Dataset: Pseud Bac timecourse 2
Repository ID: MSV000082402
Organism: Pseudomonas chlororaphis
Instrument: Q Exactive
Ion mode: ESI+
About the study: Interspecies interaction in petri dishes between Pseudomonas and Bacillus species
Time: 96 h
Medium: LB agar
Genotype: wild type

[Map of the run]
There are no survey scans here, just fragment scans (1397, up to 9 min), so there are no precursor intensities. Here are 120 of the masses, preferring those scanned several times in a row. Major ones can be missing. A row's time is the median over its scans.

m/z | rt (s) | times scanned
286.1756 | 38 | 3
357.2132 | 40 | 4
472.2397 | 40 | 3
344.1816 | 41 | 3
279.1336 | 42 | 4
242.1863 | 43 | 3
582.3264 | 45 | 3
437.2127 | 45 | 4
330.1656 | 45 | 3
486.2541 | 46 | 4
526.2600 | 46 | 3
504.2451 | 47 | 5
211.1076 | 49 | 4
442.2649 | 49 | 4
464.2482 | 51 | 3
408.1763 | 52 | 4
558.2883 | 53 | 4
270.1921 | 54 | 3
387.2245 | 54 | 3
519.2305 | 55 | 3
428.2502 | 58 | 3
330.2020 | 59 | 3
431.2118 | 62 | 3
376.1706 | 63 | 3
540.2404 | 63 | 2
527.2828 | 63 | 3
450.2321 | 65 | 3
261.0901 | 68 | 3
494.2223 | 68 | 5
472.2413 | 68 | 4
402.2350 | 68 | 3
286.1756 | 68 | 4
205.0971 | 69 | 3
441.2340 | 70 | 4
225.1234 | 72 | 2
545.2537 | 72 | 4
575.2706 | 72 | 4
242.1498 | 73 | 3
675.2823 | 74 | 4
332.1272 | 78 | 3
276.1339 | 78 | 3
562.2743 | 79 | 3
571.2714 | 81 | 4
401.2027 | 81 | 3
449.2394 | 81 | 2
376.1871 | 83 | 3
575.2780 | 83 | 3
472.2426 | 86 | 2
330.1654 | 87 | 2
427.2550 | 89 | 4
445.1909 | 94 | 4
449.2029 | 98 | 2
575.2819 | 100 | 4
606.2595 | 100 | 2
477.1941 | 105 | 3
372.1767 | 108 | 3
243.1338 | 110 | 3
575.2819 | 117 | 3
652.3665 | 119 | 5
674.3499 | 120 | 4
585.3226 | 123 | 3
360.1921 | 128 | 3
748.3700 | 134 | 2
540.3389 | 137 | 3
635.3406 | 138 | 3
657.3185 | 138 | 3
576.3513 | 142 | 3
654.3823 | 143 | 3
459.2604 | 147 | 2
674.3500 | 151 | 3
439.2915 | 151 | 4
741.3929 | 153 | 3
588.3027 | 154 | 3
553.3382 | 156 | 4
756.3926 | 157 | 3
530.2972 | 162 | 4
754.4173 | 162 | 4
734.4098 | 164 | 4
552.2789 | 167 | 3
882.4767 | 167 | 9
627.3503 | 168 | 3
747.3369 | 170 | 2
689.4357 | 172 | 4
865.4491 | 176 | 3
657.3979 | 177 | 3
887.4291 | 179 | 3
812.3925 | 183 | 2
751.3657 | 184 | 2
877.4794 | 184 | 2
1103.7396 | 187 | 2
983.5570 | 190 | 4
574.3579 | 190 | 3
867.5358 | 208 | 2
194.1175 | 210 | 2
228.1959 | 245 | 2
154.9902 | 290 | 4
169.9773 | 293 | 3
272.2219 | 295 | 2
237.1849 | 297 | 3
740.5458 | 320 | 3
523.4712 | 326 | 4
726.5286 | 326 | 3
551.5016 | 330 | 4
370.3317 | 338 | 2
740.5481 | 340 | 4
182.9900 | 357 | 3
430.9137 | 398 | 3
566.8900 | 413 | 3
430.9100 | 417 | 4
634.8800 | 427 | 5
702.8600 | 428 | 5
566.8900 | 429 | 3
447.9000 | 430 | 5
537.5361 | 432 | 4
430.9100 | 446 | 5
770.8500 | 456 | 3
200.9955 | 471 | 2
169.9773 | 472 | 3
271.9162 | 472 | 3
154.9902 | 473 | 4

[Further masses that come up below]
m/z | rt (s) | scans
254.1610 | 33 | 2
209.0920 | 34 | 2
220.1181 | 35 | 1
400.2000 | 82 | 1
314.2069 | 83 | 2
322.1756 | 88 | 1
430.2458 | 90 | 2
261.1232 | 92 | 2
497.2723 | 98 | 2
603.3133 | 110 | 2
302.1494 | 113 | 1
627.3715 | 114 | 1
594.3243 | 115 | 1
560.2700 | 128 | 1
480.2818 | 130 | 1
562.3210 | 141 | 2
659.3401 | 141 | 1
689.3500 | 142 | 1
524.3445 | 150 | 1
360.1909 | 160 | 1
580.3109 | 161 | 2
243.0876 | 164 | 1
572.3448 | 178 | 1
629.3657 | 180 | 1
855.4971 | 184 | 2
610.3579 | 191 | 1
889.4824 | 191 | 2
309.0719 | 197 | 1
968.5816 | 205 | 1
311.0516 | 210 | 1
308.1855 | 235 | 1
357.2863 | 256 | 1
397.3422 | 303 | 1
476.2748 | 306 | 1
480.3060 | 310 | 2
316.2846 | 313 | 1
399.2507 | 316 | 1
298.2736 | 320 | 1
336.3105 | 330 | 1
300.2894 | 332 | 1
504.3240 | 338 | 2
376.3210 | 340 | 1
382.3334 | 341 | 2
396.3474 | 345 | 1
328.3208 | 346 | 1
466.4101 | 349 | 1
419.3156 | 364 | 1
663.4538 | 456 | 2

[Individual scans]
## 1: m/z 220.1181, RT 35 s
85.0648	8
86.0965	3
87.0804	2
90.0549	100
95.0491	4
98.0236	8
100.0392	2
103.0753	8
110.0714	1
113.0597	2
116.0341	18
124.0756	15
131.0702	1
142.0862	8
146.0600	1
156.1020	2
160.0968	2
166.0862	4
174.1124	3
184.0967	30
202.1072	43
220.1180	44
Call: Level 2: pantothenic acid | C9H17NO5 | [M+H]+ | CC(C)(CO)C(O)C(=O)NCCC(=O)O No standard was run, so an isomer is possible. Belongs to Organic oxygen compounds > Organooxygen compounds.
Fragment ions:
- 85.0648 = C5H9O+
- 86.0965 = C5H12N+
- 87.0804 = C5H11O+
- 90.0549 = C3H8NO2+
- 95.0491 = C6H7O+
- 98.0236 = C4H4NO2+
- 100.0392 = C4H6NO2+
- 103.0753 = C5H11O2+ (*C(O)C(C)(C)CO)
- 113.0597 = C6H9O2+
- 116.0341 = C4H6NO3+ (*C(=O)NCCC(=O)O)
- 124.0756 = C7H10NO+
- 131.0702 = C6H11O3+ (*C(=O)C(O)C(C)(C)CO)
- 142.0862 = C7H12NO2+ (loss of C2H6O3)
- 156.1020 = C8H14NO2+ (loss of CH2O2 + H2O)
- 160.0968 = C7H14NO3+ (*CNC(=O)C(O)C(C)(C)CO)
- 166.0862 = C9H12NO2+ (loss of 3 H2O)
- 174.1124 = C8H16NO3+ (loss of CH2O2)
- 184.0967 = C9H14NO3+ (loss of 2 H2O)
- 202.1072 = C9H16NO4+ (loss of H2O)
- 220.1180 = C9H18NO5+ (precursor)

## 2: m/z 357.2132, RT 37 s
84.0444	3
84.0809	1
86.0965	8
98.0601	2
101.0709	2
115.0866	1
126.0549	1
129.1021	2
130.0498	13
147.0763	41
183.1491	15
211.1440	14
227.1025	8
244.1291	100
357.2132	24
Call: [M+H]+ of C16H28N4O5; a weak lead is Ile-Pro-Gln, CCC(C)C(N)C(=O)N1CCCC1C(=O)NC(CCC(N)=O)C(=O)O or something close to it. Confidence 0.53.
Ranked candidates for C16H28N4O5 [M+H]+:
- Ile-Pro-Gln, CCC(C)C(N)C(=O)N1CCCC1C(=O)NC(CCC(N)=O)C(=O)O: 38%
- Leu-Pro-Gln, CC(C)CC(N)C(=O)N1CCCC1C(=O)NC(CCC(N)=O)C(=O)O: 20%
- not listed: 42%
Fragment ions:
- 86.0965 = C5H12N+
- 130.0498 = C5H8NO3+
- 147.0763 = C5H11N2O3+
- 183.1491 = C10H19N2O+
- 211.1440 = C11H19N2O2+
- 227.1025 = C10H15N2O4+
- 244.1291 = C10H18N3O4+
- 357.2132 = C16H29N4O5+ (precursor)

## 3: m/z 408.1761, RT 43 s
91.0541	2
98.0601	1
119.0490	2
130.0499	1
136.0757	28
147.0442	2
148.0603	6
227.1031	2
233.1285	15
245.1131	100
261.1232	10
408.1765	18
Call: [M+H]+ of C19H25N3O7; probably Tyr-Pro-Glu, NC(Cc1ccc(O)cc1)C(=O)N1CCCC1C(=O)NC(CCC(=O)O)C(=O)O or a near isomer. Confidence 0.77. Likely class: Polypeptides.
Fragment ions:
- 136.0757 = C8H10NO+
- 148.0603 = C5H10NO4+
- 233.1285 = C13H17N2O2+
- 245.1131 = C10H17N2O5+
- 261.1232 = C14H17N2O3+
- 408.1765 = C19H26N3O7+ (precursor)

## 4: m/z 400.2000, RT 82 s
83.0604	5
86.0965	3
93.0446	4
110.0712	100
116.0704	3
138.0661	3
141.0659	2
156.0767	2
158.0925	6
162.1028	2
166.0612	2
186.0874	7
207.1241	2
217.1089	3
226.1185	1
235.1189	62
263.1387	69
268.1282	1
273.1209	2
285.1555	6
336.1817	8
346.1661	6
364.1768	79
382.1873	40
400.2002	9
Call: [M+H]+ of C20H25N5O4; probably NC(Cc1cnc[nH]1)C(=O)N1CCCC1C(=O)NC(Cc1ccccc1)C(=O)O or a near isomer. Confidence 0.76.
Fragment ions:
- 83.0604 = C4H7N2+
- 93.0446 = C5H5N2+
- 110.0712 = C5H8N3+
- 158.0925 = C6H12N3O2+
- 186.0874 = C7H12N3O3+
- 235.1189 = C11H15N4O2+
- 263.1387 = C14H19N2O3+
- 285.1555 = C12H21N4O4+
- 336.1817 = C19H22N5O+ (loss of CH2O2 + H2O)
- 346.1661 = C20H20N5O+ (loss of 3 H2O)
- 364.1768 = C20H22N5O2+ (loss of 2 H2O)
- 382.1873 = C20H24N5O3+ (loss of H2O)
- 400.2002 = C20H26N5O4+ (precursor)

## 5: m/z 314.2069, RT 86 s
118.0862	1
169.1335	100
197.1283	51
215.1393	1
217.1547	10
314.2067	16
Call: [M+H]+ of C15H27N3O4; probably Pro-Val-Val, CC(C)C(NC(=O)C(NC(=O)C1CCCN1)C(C)C)C(=O)O or a near isomer. Confidence 0.79. Likely class: Polypeptides.
Fragment ions:
- 169.1335 = C9H17N2O+
- 197.1283 = C10H17N2O2+
- 217.1547 = C10H21N2O3+ (loss of C5H7NO)
- 314.2067 = C15H28N3O4+ (precursor)

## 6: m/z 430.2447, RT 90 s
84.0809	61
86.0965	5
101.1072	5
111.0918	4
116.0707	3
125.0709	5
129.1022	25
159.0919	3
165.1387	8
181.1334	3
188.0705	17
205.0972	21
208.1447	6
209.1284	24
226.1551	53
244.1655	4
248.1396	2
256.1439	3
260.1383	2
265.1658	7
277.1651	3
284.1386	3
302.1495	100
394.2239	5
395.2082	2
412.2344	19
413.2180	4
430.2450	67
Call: [M+H]+ of C22H31N5O4; probably NCCCCC(N)C(=O)N1CCCC1C(=O)NC(Cc1c[nH]c2ccccc12)C(=O)O or a near isomer. Confidence 0.72.
Fragment ions:
- 84.0809 = C5H10N+
- 86.0965 = C5H12N+
- 101.1072 = C5H13N2+
- 125.0709 = C6H9N2O+
- 129.1022 = C6H13N2O+
- 165.1387 = C10H17N2+
- 188.0705 = C11H10NO2+
- 205.0972 = C11H13N2O2+
- 208.1447 = C11H18N3O+
- 209.1284 = C11H17N2O2+
- 226.1551 = C11H20N3O2+
- 244.1655 = C11H22N3O3+
- 265.1658 = C13H21N4O2+
- 302.1495 = C16H20N3O3+
- 394.2239 = C22H28N5O2+ (loss of 2 H2O)
- 412.2344 = C22H30N5O3+ (loss of H2O)
- 430.2450 = C22H32N5O4+ (precursor)

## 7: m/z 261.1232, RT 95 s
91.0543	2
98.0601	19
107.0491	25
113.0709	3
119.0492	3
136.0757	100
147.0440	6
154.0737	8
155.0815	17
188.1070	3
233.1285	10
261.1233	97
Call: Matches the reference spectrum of cyclo(tyrosyl-prolyl). Formula C14H16N2O3, ion [M+H]+, structure O=C1C(Cc2ccc(O)cc2)N=C(O)C2CCCN12. Class: Organic acids and derivatives > Carboxylic acids and derivatives.
Fragment ions:
- 98.0601 = C5H8NO+
- 107.0491 = C7H7O+ hydroxybenzyl
- 113.0709 = C5H9N2O+
- 119.0492 = C8H7O+
- 136.0757 = C8H10NO+ tyrosine immonium
- 147.0440 = C9H7O2+
- 155.0815 = C7H11N2O2+ (*C1N=C(O)C2CCCN2C1=O)
- 188.1070 = C12H14NO+ (loss of C2H3NO2)
- 233.1285 = C13H17N2O2+ (loss of CO)
- 261.1233 = C14H17N2O3+ (precursor)

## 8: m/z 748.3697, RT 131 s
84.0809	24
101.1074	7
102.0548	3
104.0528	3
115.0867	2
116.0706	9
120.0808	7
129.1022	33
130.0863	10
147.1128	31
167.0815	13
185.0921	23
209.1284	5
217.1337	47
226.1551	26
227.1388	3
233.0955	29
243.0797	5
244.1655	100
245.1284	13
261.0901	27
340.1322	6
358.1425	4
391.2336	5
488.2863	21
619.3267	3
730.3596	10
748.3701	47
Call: [M+H]+ of C35H53N7O9S; probably CSCCC(NC(=O)C(N)CCC(=O)O)C(=O)N1CCCC1C(=O)NC(Cc1ccccc1)C(=O)N1CCCC1C(=O)NC(CCCCN)C(=O)O or a near isomer. Confidence 0.78. Likely class: Polypeptides.
Fragment ions:
- 84.0809 = C5H10N+
- 101.1074 = C5H13N2+
- 116.0706 = C5H10NO2+
- 120.0808 = C8H10N+
- 129.1022 = C6H13N2O+
- 130.0863 = C6H12NO2+
- 147.1128 = C6H15N2O2+
- 167.0815 = C8H11N2O2+
- 185.0921 = C8H13N2O3+
- 209.1284 = C11H17N2O2+
- 217.1337 = C13H17N2O+
- 226.1551 = C11H20N3O2+
- 244.1655 = C11H22N3O3+
- 245.1284 = C14H17N2O2+
- 730.3596 = C35H52N7O8S+ (loss of H2O)
- 748.3701 = C35H54N7O9S+ (precursor)

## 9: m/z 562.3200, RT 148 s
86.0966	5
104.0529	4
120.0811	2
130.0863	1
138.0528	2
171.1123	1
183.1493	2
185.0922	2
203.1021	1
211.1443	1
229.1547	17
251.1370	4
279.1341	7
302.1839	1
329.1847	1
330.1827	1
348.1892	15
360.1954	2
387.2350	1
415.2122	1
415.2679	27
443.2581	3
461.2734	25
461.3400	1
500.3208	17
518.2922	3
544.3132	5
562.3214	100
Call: [M+Na]+ of C26H45N5O7; a weak lead is CCC(C)C(N)C(=O)N1CCCC1C(=O)N1CCCC1C(=O)NC(CC(C)C)C(=O)NC(C(=O)O)C(C)O or something close to it. Confidence 0.52. Likely class: Polypeptides.
Ranked candidates for C26H45N5O7 [M+Na]+:
- CCC(C)C(N)C(=O)N1CCCC1C(=O)N1CCCC1C(=O)NC(CC(C)C)C(=O)NC(C(=O)O)C(C)O: 26%
- CCC(C)C(N)C(=O)N1CCCC1C(=O)N1CCCC1C(=O)NC(C(=O)NC(C(=O)O)C(C)O)C(C)CC (in silico): 5%
- CC(C)CC(N)C(=O)N1CCCC1C(=O)N1CCCC1C(=O)NC(CC(C)C)C(=O)NC(C(=O)O)C(C)O (in silico): 3%
- CCC(C)C(NC(=O)C1CCCN1C(=O)C1CCCN1C(=O)C(N)CC(C)C)C(=O)NC(C(=O)O)C(C)O (in silico): 3%
- not listed: 63%
Fragment ions:
- 86.0966 = C5H12N+
- 120.0811 = C8H10N+
- 138.0528 = C5H9NNaO2+
- 183.1493 = C10H19N2O+
- 185.0922 = C8H13N2O3+
- 229.1547 = C11H21N2O3+
- 251.1370 = C11H20N2NaO3+
- 279.1341 = C14H19N2O4+
- 360.1954 = C24H26NO2+
- 461.2734 = C22H38N4NaO5+
- 500.3208 = C25H43N5NaO4+ (loss of CH2O3)
- 544.3132 = C26H43N5NaO6+ (loss of H2O)
- 562.3214 = C26H45N5NaO7+ (precursor)

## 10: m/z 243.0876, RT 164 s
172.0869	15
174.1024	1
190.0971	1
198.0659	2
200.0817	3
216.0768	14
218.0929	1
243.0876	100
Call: Level 2: lumichrome | C12H10N4O2 | [M+H]+ | Cc1cc2nc3nc(O)nc(O)c3nc2cc1C.
Fragment ions:
- 172.0869 = C10H10N3+ (loss of C2HNO2)
- 198.0659 = C11H8N3O+ (loss of CH3NO)
- 200.0817 = C11H10N3O+ (loss of HNCO)
- 216.0768 = C11H10N3O2+ (loss of HCN)
- 243.0876 = C12H11N4O2+ (precursor)

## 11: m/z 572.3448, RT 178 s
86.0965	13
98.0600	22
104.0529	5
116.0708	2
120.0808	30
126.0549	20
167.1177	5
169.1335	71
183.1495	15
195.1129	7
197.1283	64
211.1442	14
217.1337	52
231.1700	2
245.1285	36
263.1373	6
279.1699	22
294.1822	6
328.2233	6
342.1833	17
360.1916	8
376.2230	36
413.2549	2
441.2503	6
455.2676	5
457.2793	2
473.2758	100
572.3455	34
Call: [M+H]+ of C30H45N5O6; a weak lead is CC(C)CC(NC(=O)C(Cc1ccccc1)NC(=O)C1CCCN1C(=O)C1CCCN1C(=O)C(N)C(C)C)C(=O)O or something close to it. Confidence 0.57. Likely class: Polypeptides.
Fragment ions:
- 86.0965 = C5H12N+
- 98.0600 = C5H8NO+
- 120.0808 = C8H10N+
- 126.0549 = C6H8NO2+
- 167.1177 = C9H15N2O+
- 169.1335 = C9H17N2O+
- 183.1495 = C10H19N2O+
- 195.1129 = C10H15N2O2+
- 197.1283 = C10H17N2O2+
- 211.1442 = C11H19N2O2+
- 217.1337 = C13H17N2O+
- 245.1285 = C14H17N2O2+
- 279.1699 = C15H23N2O3+
- 294.1822 = C15H24N3O3+
- 328.2233 = C16H30N3O4+
- 342.1833 = C21H26O4+•
- 360.1916 = C19H26N3O4+
- 376.2230 = C20H30N3O4+
- 441.2503 = C24H33N4O4+
- 473.2758 = C25H37N4O5+ (loss of C5H9NO)
- 572.3455 = C30H46N5O6+ (precursor)

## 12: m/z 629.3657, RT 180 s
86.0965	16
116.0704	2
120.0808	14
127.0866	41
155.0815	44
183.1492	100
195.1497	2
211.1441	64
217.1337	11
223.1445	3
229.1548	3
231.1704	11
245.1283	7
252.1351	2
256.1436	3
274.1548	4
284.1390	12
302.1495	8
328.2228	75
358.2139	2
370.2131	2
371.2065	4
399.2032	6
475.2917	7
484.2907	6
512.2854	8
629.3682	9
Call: [M+H]+ of C32H48N6O7; a weak lead is CCC(C)C(NC(=O)C1CCCN1C(=O)C(Cc1ccccc1)NC(=O)C1CCCN1C(=O)CN)C(=O)NC(C(=O)O)C(C)C or something close to it. Confidence 0.52. Likely class: Polypeptides.
Ranked candidates for C32H48N6O7 [M+H]+:
- CCC(C)C(NC(=O)C1CCCN1C(=O)C(Cc1ccccc1)NC(=O)C1CCCN1C(=O)CN)C(=O)NC(C(=O)O)C(C)C: 42%
- CC(C)CC(NC(=O)C1CCCN1C(=O)C(Cc1ccccc1)NC(=O)C1CCCN1C(=O)CN)C(=O)NC(C(=O)O)C(C)C (in silico): 7%
- not listed: 51%
Fragment ions:
- 86.0965 = C5H12N+
- 120.0808 = C8H10N+
- 127.0866 = C6H11N2O+
- 155.0815 = C7H11N2O2+
- 183.1492 = C10H19N2O+
- 211.1441 = C11H19N2O2+
- 217.1337 = C13H17N2O+
- 231.1704 = C11H23N2O3+
- 245.1283 = C14H17N2O2+
- 274.1548 = C15H20N3O2+
- 284.1390 = C16H18N3O2+
- 302.1495 = C16H20N3O3+
- 328.2228 = C16H30N3O4+
- 399.2032 = C21H27N4O4+
- 475.2917 = C25H39N4O5+
- 484.2907 = C26H38N5O4+
- 512.2854 = C27H38N5O5+
- 629.3682 = C32H49N6O7+ (precursor)

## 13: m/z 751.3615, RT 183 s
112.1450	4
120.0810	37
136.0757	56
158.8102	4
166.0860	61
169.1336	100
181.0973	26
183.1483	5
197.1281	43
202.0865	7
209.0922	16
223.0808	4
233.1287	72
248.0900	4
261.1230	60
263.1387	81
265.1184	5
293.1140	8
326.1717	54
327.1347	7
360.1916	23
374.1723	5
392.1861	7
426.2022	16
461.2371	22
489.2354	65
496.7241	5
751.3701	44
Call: [M+H]+ of C38H50N6O10; probably CC(C)C(NC(=O)C1CCCN1C(=O)C(N)Cc1ccc(O)cc1)C(=O)NC(CCC(=O)O)C(=O)N1CCCC1C(=O)NC(Cc1ccccc1)C(=O)O or a near isomer. Confidence 0.79.
Fragment ions:
- 120.0810 = C8H10N+
- 136.0757 = C8H10NO+
- 166.0860 = C9H12NO2+
- 169.1336 = C9H17N2O+
- 181.0973 = C9H13N2O2+
- 183.1483 = C10H19N2O+
- 197.1281 = C10H17N2O2+
- 202.0865 = C12H12NO2+
- 209.0922 = C10H13N2O3+
- 223.0808 = C8H15O7+
- 233.1287 = C13H17N2O2+
- 261.1230 = C14H17N2O3+
- 263.1387 = C14H19N2O3+
- 265.1184 = C13H17N2O4+
- 326.1717 = C15H24N3O5+
- 360.1916 = C19H26N3O4+
- 426.2022 = C23H28N3O5+
- 489.2354 = C24H33N4O7+
- 751.3701 = C38H51N6O10+ (precursor)

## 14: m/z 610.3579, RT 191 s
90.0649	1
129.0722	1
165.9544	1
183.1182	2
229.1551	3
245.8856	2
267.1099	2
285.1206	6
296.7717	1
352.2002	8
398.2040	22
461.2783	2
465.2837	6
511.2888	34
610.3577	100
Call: [M+Na]+ of C31H49N5O6; a weak lead is CCC(C)C(NC(=O)C(NC(=O)C1CCCN1C(=O)C(N)Cc1ccccc1)C(C)CC)C(=O)NC(C(=O)O)C(C)C or something close to it. Confidence 0.51. Likely class: Polypeptides.
Fragment ions:
- 229.1551 = C11H21N2O3+
- 352.2002 = C19H27N3NaO2+
- 465.2837 = C25H38N4NaO3+
- 511.2888 = C26H40N4NaO5+ (loss of C5H9NO)
- 610.3577 = C31H49N5NaO6+ (precursor)

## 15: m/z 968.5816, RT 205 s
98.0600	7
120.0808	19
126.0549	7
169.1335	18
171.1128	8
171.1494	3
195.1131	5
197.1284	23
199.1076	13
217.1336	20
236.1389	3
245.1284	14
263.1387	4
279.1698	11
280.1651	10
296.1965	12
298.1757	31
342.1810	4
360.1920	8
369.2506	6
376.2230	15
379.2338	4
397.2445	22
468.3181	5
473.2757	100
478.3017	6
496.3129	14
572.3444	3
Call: [M+H]+ of C49H77N9O11; a weak lead is CC(C)CC(NC(=O)C(Cc1ccccc1)NC(=O)C1CCCN1C(=O)C1CCCN1C(=O)C(NC(=O)C(NC(=O)C(NC(=O)C1CCCN1C(=O)C(N)C(C)O)C(C)C)C(C)C)C(C)C)C(=O)O or something close to it. Confidence 0.51. Likely class: Polypeptides.
Ranked candidates for C49H77N9O11 [M+H]+:
- CC(C)CC(NC(=O)C(Cc1ccccc1)NC(=O)C1CCCN1C(=O)C1CCCN1C(=O)C(NC(=O)C(NC(=O)C(NC(=O)C1CCCN1C(=O)C(N)C(C)O)C(C)C)C(C)C)C(C)C)C(=O)O: 29%
- not listed: 71%
Fragment ions:
- 98.0600 = C5H8NO+
- 120.0808 = C8H10N+
- 126.0549 = C6H8NO2+
- 169.1335 = C9H17N2O+
- 171.1128 = C8H15N2O2+
- 195.1131 = C10H15N2O2+
- 197.1284 = C10H17N2O2+
- 199.1076 = C9H15N2O3+
- 217.1336 = C13H17N2O+
- 245.1284 = C14H17N2O2+
- 263.1387 = C14H19N2O3+
- 279.1698 = C15H23N2O3+
- 280.1651 = C14H22N3O3+
- 296.1965 = C15H26N3O3+
- 298.1757 = C14H24N3O4+

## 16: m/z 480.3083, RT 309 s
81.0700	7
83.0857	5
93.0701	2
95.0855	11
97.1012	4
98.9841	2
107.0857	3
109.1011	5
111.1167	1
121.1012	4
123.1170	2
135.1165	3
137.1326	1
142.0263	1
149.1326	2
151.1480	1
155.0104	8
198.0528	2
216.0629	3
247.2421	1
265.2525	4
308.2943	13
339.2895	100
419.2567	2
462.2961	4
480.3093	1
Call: LPE 18:1, C23H46NO7P, [M+H]+; lysophosphatidylethanolamine by its class-specific fragments.
Fragment ions:
- 81.0700 = C6H9+
- 83.0857 = C6H11+
- 95.0855 = C7H11+
- 97.1012 = C7H13+
- 109.1011 = C8H13+
- 155.0104 = C3H8O5P+
- 265.2525 = C18H33O+
- 308.2943 = C20H38NO+
- 339.2895 = C21H39O3+
- 480.3093 = C23H47NO7P+ (precursor)

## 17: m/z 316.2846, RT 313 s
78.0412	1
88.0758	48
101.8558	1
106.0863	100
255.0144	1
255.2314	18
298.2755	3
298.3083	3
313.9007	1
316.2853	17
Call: [M+H]+ of C18H37NO3; probably N,N-bis(2-hydroxyethyl)tetradecanamide, CCCCCCCCCCCCCC(=O)N(CCO)CCO or a near isomer. Confidence 0.73. Likely class: Fatty Acyls.
Fragment ions:
- 88.0758 = C4H10NO+
- 106.0863 = C4H12NO2+
- 255.2314 = C16H31O2+ (loss of C2H7NO)
- 316.2853 = C18H38NO3+ (precursor)

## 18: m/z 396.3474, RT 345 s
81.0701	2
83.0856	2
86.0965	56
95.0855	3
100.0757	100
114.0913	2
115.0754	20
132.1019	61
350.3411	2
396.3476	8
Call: Tentatively the lipid FA 18:1 amide of leucine (C24H45NO3, [M+H]+). Confidence 0.68.
Fragment ions:
- 86.0965 = C5H12N+
- 100.0757 = C5H10NO+
- 115.0754 = C6H11O2+
- 132.1019 = C6H14NO2+
- 396.3476 = C24H46NO3+ (precursor)

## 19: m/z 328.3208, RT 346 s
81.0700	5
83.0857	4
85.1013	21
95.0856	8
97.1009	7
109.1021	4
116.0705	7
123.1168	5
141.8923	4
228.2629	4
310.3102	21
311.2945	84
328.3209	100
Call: [M+H]+ of C20H41NO2; probably NAE 18:0, CCCCCCCCCCCCCCCCCC(=O)NCCO or a near isomer. Confidence 0.81.
Fragment ions:
- 81.0700 = C6H9+
- 83.0857 = C6H11+
- 85.1013 = C6H13+
- 95.0856 = C7H11+
- 97.1009 = C7H13+
- 109.1021 = C8H13+
- 116.0705 = C5H10NO2+
- 123.1168 = C9H15+
- 310.3102 = C20H40NO+ (loss of H2O)
- 311.2945 = C20H39O2+ (loss of NH3)
- 328.3209 = C20H42NO2+ (precursor)

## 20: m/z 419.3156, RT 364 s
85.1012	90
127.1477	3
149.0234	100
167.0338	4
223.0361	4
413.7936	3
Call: [M+H]+ of C26H42O4; a weak lead is Diisononyl phthalate, CC(C)CCCCCCOC(=O)c1ccccc1C(=O)OCCCCCCC(C)C or something close to it. Confidence 0.52. Likely class: Benzene and substituted derivatives.
Fragment ions:
- 85.1012 = C6H13+
- 149.0234 = C8H5O3+

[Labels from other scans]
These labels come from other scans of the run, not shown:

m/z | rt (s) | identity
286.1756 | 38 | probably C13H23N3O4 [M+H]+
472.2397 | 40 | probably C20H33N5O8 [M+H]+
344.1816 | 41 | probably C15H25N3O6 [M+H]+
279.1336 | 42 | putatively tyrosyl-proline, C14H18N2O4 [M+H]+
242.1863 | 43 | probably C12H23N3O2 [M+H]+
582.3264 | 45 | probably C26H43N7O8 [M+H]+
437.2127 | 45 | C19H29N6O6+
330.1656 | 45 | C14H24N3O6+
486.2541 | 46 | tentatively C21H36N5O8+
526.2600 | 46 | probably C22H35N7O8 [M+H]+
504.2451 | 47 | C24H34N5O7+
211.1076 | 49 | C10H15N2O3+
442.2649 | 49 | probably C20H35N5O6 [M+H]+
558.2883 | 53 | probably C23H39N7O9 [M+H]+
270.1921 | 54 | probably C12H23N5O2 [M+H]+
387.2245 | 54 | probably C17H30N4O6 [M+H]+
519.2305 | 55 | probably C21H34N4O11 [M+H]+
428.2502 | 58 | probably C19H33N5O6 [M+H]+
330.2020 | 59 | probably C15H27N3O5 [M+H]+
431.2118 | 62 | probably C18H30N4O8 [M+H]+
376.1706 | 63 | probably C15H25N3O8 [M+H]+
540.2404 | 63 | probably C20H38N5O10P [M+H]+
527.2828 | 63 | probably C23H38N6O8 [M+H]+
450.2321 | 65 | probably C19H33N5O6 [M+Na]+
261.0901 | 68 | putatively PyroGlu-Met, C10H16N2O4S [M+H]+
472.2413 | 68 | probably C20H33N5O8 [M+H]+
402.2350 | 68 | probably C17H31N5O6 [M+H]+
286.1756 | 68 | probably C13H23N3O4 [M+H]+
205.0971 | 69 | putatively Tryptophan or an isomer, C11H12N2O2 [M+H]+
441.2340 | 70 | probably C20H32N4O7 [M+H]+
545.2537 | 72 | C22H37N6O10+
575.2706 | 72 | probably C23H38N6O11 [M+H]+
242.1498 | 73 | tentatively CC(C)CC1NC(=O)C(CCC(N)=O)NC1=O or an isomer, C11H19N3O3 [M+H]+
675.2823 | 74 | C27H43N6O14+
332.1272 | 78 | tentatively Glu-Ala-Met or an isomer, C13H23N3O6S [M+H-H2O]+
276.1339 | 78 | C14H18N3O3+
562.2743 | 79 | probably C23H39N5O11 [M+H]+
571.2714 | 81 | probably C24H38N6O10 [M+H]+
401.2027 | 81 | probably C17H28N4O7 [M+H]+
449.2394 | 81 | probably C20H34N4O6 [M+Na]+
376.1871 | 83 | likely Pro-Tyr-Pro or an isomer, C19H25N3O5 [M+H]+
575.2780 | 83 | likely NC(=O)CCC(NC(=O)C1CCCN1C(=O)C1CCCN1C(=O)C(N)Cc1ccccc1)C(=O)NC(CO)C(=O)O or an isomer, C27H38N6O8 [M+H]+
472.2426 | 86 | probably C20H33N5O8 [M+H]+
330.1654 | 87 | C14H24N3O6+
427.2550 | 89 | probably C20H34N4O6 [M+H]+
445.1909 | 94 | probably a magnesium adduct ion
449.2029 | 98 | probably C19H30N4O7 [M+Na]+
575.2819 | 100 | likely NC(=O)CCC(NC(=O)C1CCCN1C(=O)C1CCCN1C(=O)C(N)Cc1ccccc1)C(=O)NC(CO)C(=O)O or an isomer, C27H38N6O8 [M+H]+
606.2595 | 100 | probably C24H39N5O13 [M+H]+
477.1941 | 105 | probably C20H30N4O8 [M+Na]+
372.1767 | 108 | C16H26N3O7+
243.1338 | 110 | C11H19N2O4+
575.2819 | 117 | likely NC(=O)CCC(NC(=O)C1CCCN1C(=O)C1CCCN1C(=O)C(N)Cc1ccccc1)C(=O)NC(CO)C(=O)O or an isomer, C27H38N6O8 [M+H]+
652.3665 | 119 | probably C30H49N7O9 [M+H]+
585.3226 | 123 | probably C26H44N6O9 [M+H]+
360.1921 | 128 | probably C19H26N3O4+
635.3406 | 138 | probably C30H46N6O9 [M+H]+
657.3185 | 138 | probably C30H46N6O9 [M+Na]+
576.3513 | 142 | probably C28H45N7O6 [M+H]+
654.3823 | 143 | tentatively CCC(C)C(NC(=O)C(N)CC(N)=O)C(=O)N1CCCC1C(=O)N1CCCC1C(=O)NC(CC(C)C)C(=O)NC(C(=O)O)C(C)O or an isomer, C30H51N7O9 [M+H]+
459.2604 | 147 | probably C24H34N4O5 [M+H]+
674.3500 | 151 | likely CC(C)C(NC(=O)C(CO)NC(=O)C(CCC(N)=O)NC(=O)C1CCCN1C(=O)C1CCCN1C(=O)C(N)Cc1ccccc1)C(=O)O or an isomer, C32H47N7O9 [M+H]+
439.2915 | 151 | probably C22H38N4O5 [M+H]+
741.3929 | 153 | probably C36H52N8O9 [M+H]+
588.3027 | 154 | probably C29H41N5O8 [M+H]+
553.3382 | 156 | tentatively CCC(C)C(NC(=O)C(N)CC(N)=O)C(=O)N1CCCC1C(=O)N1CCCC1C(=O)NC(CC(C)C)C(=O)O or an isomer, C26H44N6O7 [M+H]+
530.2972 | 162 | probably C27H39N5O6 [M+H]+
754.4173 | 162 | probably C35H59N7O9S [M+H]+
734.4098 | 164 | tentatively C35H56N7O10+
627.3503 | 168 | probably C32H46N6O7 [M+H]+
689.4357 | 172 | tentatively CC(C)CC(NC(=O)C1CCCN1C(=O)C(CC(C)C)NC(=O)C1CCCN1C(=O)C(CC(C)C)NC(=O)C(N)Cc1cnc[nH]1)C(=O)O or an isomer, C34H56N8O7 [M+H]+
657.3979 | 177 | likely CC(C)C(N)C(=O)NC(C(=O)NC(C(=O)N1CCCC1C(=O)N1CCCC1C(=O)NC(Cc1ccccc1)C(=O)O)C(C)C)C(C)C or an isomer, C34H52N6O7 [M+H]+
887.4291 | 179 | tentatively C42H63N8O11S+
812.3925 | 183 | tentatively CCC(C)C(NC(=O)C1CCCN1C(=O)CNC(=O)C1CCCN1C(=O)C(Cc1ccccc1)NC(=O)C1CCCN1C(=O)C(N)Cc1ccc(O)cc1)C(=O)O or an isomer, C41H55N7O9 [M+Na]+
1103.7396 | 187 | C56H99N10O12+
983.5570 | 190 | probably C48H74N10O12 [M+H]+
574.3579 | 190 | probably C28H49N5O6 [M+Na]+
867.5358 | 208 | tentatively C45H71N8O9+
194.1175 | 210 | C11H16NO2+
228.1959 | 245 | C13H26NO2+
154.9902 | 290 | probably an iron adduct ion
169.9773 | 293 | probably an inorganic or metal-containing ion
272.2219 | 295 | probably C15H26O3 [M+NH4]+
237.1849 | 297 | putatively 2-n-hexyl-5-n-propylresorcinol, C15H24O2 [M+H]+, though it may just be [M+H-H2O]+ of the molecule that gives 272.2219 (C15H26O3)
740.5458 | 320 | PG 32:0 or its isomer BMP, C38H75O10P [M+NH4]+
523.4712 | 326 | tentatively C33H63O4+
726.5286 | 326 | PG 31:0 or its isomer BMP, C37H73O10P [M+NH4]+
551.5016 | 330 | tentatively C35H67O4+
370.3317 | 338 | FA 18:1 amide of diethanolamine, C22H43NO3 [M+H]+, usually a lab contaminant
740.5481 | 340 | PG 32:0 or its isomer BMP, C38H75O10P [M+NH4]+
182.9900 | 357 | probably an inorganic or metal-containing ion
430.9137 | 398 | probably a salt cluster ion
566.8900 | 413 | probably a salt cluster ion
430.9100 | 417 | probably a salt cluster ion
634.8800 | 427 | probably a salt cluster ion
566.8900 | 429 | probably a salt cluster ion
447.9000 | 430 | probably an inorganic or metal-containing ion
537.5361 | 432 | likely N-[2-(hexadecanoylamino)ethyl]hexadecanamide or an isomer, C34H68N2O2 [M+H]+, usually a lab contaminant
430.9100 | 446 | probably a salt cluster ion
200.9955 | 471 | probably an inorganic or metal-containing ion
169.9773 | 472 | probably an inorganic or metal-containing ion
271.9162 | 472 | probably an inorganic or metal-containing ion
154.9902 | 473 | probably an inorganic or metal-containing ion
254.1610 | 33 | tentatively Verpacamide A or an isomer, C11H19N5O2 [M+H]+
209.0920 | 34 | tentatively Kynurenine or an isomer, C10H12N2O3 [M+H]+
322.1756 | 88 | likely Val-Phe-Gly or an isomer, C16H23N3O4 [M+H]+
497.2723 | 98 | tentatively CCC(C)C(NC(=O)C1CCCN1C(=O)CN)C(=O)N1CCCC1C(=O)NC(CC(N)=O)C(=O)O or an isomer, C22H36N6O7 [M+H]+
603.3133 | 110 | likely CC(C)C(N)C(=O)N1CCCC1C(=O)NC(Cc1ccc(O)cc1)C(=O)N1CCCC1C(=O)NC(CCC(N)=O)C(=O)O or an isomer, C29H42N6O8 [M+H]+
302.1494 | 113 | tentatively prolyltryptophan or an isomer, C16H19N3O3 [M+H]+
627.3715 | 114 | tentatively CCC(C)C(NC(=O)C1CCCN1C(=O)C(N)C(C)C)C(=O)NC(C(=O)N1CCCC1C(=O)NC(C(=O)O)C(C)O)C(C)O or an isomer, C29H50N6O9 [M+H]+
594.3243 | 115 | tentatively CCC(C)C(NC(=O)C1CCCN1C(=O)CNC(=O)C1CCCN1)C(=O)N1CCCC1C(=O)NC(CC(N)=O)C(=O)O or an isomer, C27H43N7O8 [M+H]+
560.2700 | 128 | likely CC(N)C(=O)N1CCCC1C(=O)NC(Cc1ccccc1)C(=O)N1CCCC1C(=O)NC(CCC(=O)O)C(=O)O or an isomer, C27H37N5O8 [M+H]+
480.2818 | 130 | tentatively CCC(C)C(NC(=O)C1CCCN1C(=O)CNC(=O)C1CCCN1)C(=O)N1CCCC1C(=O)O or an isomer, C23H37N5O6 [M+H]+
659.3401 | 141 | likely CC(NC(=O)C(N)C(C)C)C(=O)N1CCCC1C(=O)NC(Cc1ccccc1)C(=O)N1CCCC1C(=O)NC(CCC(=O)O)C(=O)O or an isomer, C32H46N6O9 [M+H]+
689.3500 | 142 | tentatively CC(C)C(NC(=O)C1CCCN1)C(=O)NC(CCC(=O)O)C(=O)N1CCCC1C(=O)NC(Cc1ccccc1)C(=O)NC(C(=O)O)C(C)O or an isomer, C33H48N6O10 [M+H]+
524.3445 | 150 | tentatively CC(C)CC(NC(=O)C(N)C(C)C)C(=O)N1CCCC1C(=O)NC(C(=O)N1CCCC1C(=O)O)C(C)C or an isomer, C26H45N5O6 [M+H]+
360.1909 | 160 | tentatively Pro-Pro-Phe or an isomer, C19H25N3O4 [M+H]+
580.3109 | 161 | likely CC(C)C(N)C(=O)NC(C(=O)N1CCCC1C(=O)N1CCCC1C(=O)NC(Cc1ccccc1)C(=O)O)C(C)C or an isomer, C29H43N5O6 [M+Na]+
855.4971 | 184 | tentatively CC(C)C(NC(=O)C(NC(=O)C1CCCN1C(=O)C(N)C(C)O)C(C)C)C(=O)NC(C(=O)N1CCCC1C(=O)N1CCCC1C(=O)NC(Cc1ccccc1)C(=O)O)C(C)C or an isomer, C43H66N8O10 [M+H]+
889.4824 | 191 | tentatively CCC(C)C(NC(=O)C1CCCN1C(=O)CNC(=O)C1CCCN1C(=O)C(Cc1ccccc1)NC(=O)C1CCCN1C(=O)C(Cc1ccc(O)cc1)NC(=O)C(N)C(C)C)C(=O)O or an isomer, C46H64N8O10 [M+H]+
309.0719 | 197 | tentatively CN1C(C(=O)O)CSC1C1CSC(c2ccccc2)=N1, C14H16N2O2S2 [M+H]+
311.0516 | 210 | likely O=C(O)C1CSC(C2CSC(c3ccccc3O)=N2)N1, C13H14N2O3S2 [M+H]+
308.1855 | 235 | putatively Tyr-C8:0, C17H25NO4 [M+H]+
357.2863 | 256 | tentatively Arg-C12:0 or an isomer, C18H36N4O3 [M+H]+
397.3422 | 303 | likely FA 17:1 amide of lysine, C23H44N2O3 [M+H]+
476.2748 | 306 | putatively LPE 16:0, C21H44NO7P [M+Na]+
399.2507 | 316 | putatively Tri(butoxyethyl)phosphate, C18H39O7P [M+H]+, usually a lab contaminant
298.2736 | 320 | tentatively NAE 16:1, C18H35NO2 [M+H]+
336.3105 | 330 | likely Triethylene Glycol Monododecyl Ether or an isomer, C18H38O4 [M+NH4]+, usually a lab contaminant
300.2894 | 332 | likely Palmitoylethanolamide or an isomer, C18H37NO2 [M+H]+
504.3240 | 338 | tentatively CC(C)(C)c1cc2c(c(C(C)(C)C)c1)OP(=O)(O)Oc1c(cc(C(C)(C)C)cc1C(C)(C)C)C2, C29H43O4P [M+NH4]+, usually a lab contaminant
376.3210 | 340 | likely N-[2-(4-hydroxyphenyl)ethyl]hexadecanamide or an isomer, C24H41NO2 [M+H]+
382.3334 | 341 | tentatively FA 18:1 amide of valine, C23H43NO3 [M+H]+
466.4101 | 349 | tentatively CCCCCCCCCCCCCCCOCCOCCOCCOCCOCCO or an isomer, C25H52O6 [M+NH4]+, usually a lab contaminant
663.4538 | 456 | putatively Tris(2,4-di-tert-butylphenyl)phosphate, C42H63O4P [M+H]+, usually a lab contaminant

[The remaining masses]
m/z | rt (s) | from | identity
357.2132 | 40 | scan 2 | tentatively Ile-Pro-Gln or an isomer, C16H28N4O5 [M+H]+
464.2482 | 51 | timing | probably [M+Na]+ of the molecule that gives 442.2649 (C20H35N5O6)
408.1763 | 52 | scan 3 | likely Tyr-Pro-Glu or an isomer, C19H25N3O7 [M+H]+
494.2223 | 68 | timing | probably [M+Na]+ of the molecule that gives 472.2413 (C20H33N5O8)
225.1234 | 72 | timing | probably [M+H-NH3]+ of the molecule that gives 242.1498 (tentatively CC(C)CC1NC(=O)C(CCC(N)=O)NC1=O or an isomer)
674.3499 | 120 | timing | probably [M+Na]+ of the molecule that gives 652.3665 (C30H49N7O9)
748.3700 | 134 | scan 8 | likely CSCCC(NC(=O)C(N)CCC(=O)O)C(=O)N1CCCC1C(=O)NC(Cc1ccccc1)C(=O)N1CCCC1C(=O)NC(CCCCN)C(=O)O or an isomer, C35H53N7O9S [M+H]+
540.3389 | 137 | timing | probably [M+H]+ of the molecule that gives 562.3210 (C26H45N5O7)
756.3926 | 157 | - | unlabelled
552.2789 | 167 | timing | probably [M+Na]+ of the molecule that gives 530.2972 (C27H39N5O6)
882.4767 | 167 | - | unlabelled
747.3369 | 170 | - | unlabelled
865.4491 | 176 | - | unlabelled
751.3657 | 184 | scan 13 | likely CC(C)C(NC(=O)C1CCCN1C(=O)C(N)Cc1ccc(O)cc1)C(=O)NC(CCC(=O)O)C(=O)N1CCCC1C(=O)NC(Cc1ccccc1)C(=O)O or an isomer, C38H50N6O10 [M+H]+
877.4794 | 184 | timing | probably [M+Na]+ of the molecule that gives 855.4971 (C43H66N8O10)
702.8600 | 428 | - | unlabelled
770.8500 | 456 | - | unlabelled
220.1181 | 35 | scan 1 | putatively pantothenic acid, C9H17NO5 [M+H]+
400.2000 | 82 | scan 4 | likely NC(Cc1cnc[nH]1)C(=O)N1CCCC1C(=O)NC(Cc1ccccc1)C(=O)O or an isomer, C20H25N5O4 [M+H]+
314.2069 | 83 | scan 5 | likely Pro-Val-Val or an isomer, C15H27N3O4 [M+H]+
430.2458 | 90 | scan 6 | likely NCCCCC(N)C(=O)N1CCCC1C(=O)NC(Cc1c[nH]c2ccccc12)C(=O)O or an isomer, C22H31N5O4 [M+H]+
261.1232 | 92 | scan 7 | putatively cyclo(tyrosyl-prolyl), C14H16N2O3 [M+H]+
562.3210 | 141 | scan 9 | tentatively CCC(C)C(N)C(=O)N1CCCC1C(=O)N1CCCC1C(=O)NC(CC(C)C)C(=O)NC(C(=O)O)C(C)O or an isomer, C26H45N5O7 [M+Na]+
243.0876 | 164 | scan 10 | putatively lumichrome, C12H10N4O2 [M+H]+
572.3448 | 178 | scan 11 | tentatively CC(C)CC(NC(=O)C(Cc1ccccc1)NC(=O)C1CCCN1C(=O)C1CCCN1C(=O)C(N)C(C)C)C(=O)O or an isomer, C30H45N5O6 [M+H]+
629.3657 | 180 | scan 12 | tentatively CCC(C)C(NC(=O)C1CCCN1C(=O)C(Cc1ccccc1)NC(=O)C1CCCN1C(=O)CN)C(=O)NC(C(=O)O)C(C)C or an isomer, C32H48N6O7 [M+H]+
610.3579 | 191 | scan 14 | tentatively CCC(C)C(NC(=O)C(NC(=O)C1CCCN1C(=O)C(N)Cc1ccccc1)C(C)CC)C(=O)NC(C(=O)O)C(C)C or an isomer, C31H49N5O6 [M+Na]+
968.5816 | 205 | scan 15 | tentatively CC(C)CC(NC(=O)C(Cc1ccccc1)NC(=O)C1CCCN1C(=O)C1CCCN1C(=O)C(NC(=O)C(NC(=O)C(NC(=O)C1CCCN1C(=O)C(N)C(C)O)C(C)C)C(C)C)C(C)C)C(=O)O or an isomer, C49H77N9O11 [M+H]+
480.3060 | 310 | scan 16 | LPE 18:1, C23H46NO7P [M+H]+
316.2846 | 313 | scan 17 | likely N,N-bis(2-hydroxyethyl)tetradecanamide or an isomer, C18H37NO3 [M+H]+, usually a lab contaminant
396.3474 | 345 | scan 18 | tentatively FA 18:1 amide of leucine, C24H45NO3 [M+H]+
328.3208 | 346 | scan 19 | likely NAE 18:0 or an isomer, C20H41NO2 [M+H]+
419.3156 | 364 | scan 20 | tentatively Diisononyl phthalate or an isomer, C26H42O4 [M+H]+, usually a lab contaminant

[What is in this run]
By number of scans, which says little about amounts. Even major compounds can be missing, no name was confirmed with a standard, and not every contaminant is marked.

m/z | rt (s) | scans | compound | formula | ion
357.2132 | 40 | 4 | tentatively Ile-Pro-Gln or an isomer | C16H28N4O5 | [M+H]+
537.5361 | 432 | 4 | likely N-[2-(hexadecanoylamino)ethyl]hexadecanamide or an isomer, usually a lab contaminant | C34H68N2O2 | [M+H]+
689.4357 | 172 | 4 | tentatively CC(C)CC(NC(=O)C1CCCN1C(=O)C(CC(C)C)NC(=O)C1CCCN1C(=O)C(CC(C)C)NC(=O)C(N)Cc1cnc[nH]1)C(=O)O or an isomer | C34H56N8O7 | [M+H]+
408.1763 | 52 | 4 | likely Tyr-Pro-Glu or an isomer | C19H25N3O7 | [M+H]+
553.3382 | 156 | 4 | tentatively CCC(C)C(NC(=O)C(N)CC(N)=O)C(=O)N1CCCC1C(=O)N1CCCC1C(=O)NC(CC(C)C)C(=O)O or an isomer | C26H44N6O7 | [M+H]+
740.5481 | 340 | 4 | PG 32:0 or its isomer BMP | C38H75O10P | [M+NH4]+
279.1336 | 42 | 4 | putatively tyrosyl-proline | C14H18N2O4 | [M+H]+
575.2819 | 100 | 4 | likely NC(=O)CCC(NC(=O)C1CCCN1C(=O)C1CCCN1C(=O)C(N)Cc1ccccc1)C(=O)NC(CO)C(=O)O or an isomer | C27H38N6O8 | [M+H]+
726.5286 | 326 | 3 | PG 31:0 or its isomer BMP | C37H73O10P | [M+NH4]+
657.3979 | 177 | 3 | likely CC(C)C(N)C(=O)NC(C(=O)NC(C(=O)N1CCCC1C(=O)N1CCCC1C(=O)NC(Cc1ccccc1)C(=O)O)C(C)C)C(C)C or an isomer | C34H52N6O7 | [M+H]+
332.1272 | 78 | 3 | tentatively Glu-Ala-Met or an isomer | C13H23N3O6S | [M+H-H2O]+
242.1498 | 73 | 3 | tentatively CC(C)CC1NC(=O)C(CCC(N)=O)NC1=O or an isomer | C11H19N3O3 | [M+H]+
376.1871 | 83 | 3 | likely Pro-Tyr-Pro or an isomer | C19H25N3O5 | [M+H]+
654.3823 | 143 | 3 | tentatively CCC(C)C(NC(=O)C(N)CC(N)=O)C(=O)N1CCCC1C(=O)N1CCCC1C(=O)NC(CC(C)C)C(=O)NC(C(=O)O)C(C)O or an isomer | C30H51N7O9 | [M+H]+
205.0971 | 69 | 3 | putatively Tryptophan or an isomer | C11H12N2O2 | [M+H]+
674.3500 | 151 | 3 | likely CC(C)C(NC(=O)C(CO)NC(=O)C(CCC(N)=O)NC(=O)C1CCCN1C(=O)C1CCCN1C(=O)C(N)Cc1ccccc1)C(=O)O or an isomer | C32H47N7O9 | [M+H]+
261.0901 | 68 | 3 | putatively PyroGlu-Met | C10H16N2O4S | [M+H]+
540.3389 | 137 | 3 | tentatively CCC(C)C(N)C(=O)N1CCCC1C(=O)N1CCCC1C(=O)NC(CC(C)C)C(=O)NC(C(=O)O)C(C)O or an isomer | C26H45N5O7 | probably [M+H]+
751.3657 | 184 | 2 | likely CC(C)C(NC(=O)C1CCCN1C(=O)C(N)Cc1ccc(O)cc1)C(=O)NC(CCC(=O)O)C(=O)N1CCCC1C(=O)NC(Cc1ccccc1)C(=O)O or an isomer | C38H50N6O10 | [M+H]+
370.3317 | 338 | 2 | FA 18:1 amide of diethanolamine, usually a lab contaminant | C22H43NO3 | [M+H]+
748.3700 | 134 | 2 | likely CSCCC(NC(=O)C(N)CCC(=O)O)C(=O)N1CCCC1C(=O)NC(Cc1ccccc1)C(=O)N1CCCC1C(=O)NC(CCCCN)C(=O)O or an isomer | C35H53N7O9S | [M+H]+
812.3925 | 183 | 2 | tentatively CCC(C)C(NC(=O)C1CCCN1C(=O)CNC(=O)C1CCCN1C(=O)C(Cc1ccccc1)NC(=O)C1CCCN1C(=O)C(N)Cc1ccc(O)cc1)C(=O)O or an isomer | C41H55N7O9 | [M+Na]+
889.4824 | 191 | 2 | tentatively CCC(C)C(NC(=O)C1CCCN1C(=O)CNC(=O)C1CCCN1C(=O)C(Cc1ccccc1)NC(=O)C1CCCN1C(=O)C(Cc1ccc(O)cc1)NC(=O)C(N)C(C)C)C(=O)O or an isomer | C46H64N8O10 | [M+H]+
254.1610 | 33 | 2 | tentatively Verpacamide A or an isomer | C11H19N5O2 | [M+H]+
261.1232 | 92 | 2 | putatively cyclo(tyrosyl-prolyl) | C14H16N2O3 | [M+H]+
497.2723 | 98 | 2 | tentatively CCC(C)C(NC(=O)C1CCCN1C(=O)CN)C(=O)N1CCCC1C(=O)NC(CC(N)=O)C(=O)O or an isomer | C22H36N6O7 | [M+H]+
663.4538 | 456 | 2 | putatively Tris(2,4-di-tert-butylphenyl)phosphate, usually a lab contaminant | C42H63O4P | [M+H]+
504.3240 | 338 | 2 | tentatively CC(C)(C)c1cc2c(c(C(C)(C)C)c1)OP(=O)(O)Oc1c(cc(C(C)(C)C)cc1C(C)(C)C)C2, usually a lab contaminant | C29H43O4P | [M+NH4]+
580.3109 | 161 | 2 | likely CC(C)C(N)C(=O)NC(C(=O)N1CCCC1C(=O)N1CCCC1C(=O)NC(Cc1ccccc1)C(=O)O)C(C)C or an isomer | C29H43N5O6 | [M+Na]+
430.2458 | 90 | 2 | likely NCCCCC(N)C(=O)N1CCCC1C(=O)NC(Cc1c[nH]c2ccccc12)C(=O)O or an isomer | C22H31N5O4 | [M+H]+
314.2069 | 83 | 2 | likely Pro-Val-Val or an isomer | C15H27N3O4 | [M+H]+
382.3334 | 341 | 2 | tentatively FA 18:1 amide of valine | C23H43NO3 | [M+H]+
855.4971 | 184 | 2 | tentatively CC(C)C(NC(=O)C(NC(=O)C1CCCN1C(=O)C(N)C(C)O)C(C)C)C(=O)NC(C(=O)N1CCCC1C(=O)N1CCCC1C(=O)NC(Cc1ccccc1)C(=O)O)C(C)C or an isomer | C43H66N8O10 | [M+H]+
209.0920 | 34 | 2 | tentatively Kynurenine or an isomer | C10H12N2O3 | [M+H]+
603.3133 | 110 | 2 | likely CC(C)C(N)C(=O)N1CCCC1C(=O)NC(Cc1ccc(O)cc1)C(=O)N1CCCC1C(=O)NC(CCC(N)=O)C(=O)O or an isomer | C29H42N6O8 | [M+H]+
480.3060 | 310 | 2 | LPE 18:1 | C23H46NO7P | [M+H]+
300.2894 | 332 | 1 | likely Palmitoylethanolamide or an isomer | C18H37NO2 | [M+H]+
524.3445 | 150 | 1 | tentatively CC(C)CC(NC(=O)C(N)C(C)C)C(=O)N1CCCC1C(=O)NC(C(=O)N1CCCC1C(=O)O)C(C)C or an isomer | C26H45N5O6 | [M+H]+
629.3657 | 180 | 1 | tentatively CCC(C)C(NC(=O)C1CCCN1C(=O)C(Cc1ccccc1)NC(=O)C1CCCN1C(=O)CN)C(=O)NC(C(=O)O)C(C)C or an isomer | C32H48N6O7 | [M+H]+
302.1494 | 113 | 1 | tentatively prolyltryptophan or an isomer | C16H19N3O3 | [M+H]+
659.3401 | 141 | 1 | likely CC(NC(=O)C(N)C(C)C)C(=O)N1CCCC1C(=O)NC(Cc1ccccc1)C(=O)N1CCCC1C(=O)NC(CCC(=O)O)C(=O)O or an isomer | C32H46N6O9 | [M+H]+
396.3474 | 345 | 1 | tentatively FA 18:1 amide of leucine | C24H45NO3 | [M+H]+
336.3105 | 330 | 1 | likely Triethylene Glycol Monododecyl Ether or an isomer, usually a lab contaminant | C18H38O4 | [M+NH4]+
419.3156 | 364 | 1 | tentatively Diisononyl phthalate or an isomer, usually a lab contaminant | C26H42O4 | [M+H]+
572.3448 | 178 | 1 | tentatively CC(C)CC(NC(=O)C(Cc1ccccc1)NC(=O)C1CCCN1C(=O)C1CCCN1C(=O)C(N)C(C)C)C(=O)O or an isomer | C30H45N5O6 | [M+H]+
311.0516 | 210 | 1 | likely O=C(O)C1CSC(C2CSC(c3ccccc3O)=N2)N1 | C13H14N2O3S2 | [M+H]+
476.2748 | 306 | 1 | putatively LPE 16:0 | C21H44NO7P | [M+Na]+
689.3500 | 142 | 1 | tentatively CC(C)C(NC(=O)C1CCCN1)C(=O)NC(CCC(=O)O)C(=O)N1CCCC1C(=O)NC(Cc1ccccc1)C(=O)NC(C(=O)O)C(C)O or an isomer | C33H48N6O10 | [M+H]+
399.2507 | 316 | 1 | putatively Tri(butoxyethyl)phosphate, usually a lab contaminant | C18H39O7P | [M+H]+
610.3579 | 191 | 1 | tentatively CCC(C)C(NC(=O)C(NC(=O)C1CCCN1C(=O)C(N)Cc1ccccc1)C(C)CC)C(=O)NC(C(=O)O)C(C)C or an isomer | C31H49N5O6 | [M+Na]+
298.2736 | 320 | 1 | tentatively NAE 16:1 | C18H35NO2 | [M+H]+
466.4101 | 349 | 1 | tentatively CCCCCCCCCCCCCCCOCCOCCOCCOCCOCCO or an isomer, usually a lab contaminant | C25H52O6 | [M+NH4]+
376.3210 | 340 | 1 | likely N-[2-(4-hydroxyphenyl)ethyl]hexadecanamide or an isomer | C24H41NO2 | [M+H]+
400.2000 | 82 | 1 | likely NC(Cc1cnc[nH]1)C(=O)N1CCCC1C(=O)NC(Cc1ccccc1)C(=O)O or an isomer | C20H25N5O4 | [M+H]+
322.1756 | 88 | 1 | likely Val-Phe-Gly or an isomer | C16H23N3O4 | [M+H]+
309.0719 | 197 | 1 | tentatively CN1C(C(=O)O)CSC1C1CSC(c2ccccc2)=N1 | C14H16N2O2S2 | [M+H]+
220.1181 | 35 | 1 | putatively pantothenic acid | C9H17NO5 | [M+H]+
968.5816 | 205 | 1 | tentatively CC(C)CC(NC(=O)C(Cc1ccccc1)NC(=O)C1CCCN1C(=O)C1CCCN1C(=O)C(NC(=O)C(NC(=O)C(NC(=O)C1CCCN1C(=O)C(N)C(C)O)C(C)C)C(C)C)C(C)C)C(=O)O or an isomer | C49H77N9O11 | [M+H]+
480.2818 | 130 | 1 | tentatively CCC(C)C(NC(=O)C1CCCN1C(=O)CNC(=O)C1CCCN1)C(=O)N1CCCC1C(=O)O or an isomer | C23H37N5O6 | [M+H]+
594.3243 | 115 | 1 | tentatively CCC(C)C(NC(=O)C1CCCN1C(=O)CNC(=O)C1CCCN1)C(=O)N1CCCC1C(=O)NC(CC(N)=O)C(=O)O or an isomer | C27H43N7O8 | [M+H]+
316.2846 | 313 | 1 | likely N,N-bis(2-hydroxyethyl)tetradecanamide or an isomer, usually a lab contaminant | C18H37NO3 | [M+H]+
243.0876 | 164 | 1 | putatively lumichrome | C12H10N4O2 | [M+H]+
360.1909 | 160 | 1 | tentatively Pro-Pro-Phe or an isomer | C19H25N3O4 | [M+H]+
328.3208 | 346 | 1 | likely NAE 18:0 or an isomer | C20H41NO2 | [M+H]+
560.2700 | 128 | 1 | likely CC(N)C(=O)N1CCCC1C(=O)NC(Cc1ccccc1)C(=O)N1CCCC1C(=O)NC(CCC(=O)O)C(=O)O or an isomer | C27H37N5O8 | [M+H]+
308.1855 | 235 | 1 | putatively Tyr-C8:0 | C17H25NO4 | [M+H]+
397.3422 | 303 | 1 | likely FA 17:1 amide of lysine | C23H44N2O3 | [M+H]+
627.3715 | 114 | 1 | tentatively CCC(C)C(NC(=O)C1CCCN1C(=O)C(N)C(C)C)C(=O)NC(C(=O)N1CCCC1C(=O)NC(C(=O)O)C(C)O)C(C)O or an isomer | C29H50N6O9 | [M+H]+
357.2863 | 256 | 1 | tentatively Arg-C12:0 or an isomer | C18H36N4O3 | [M+H]+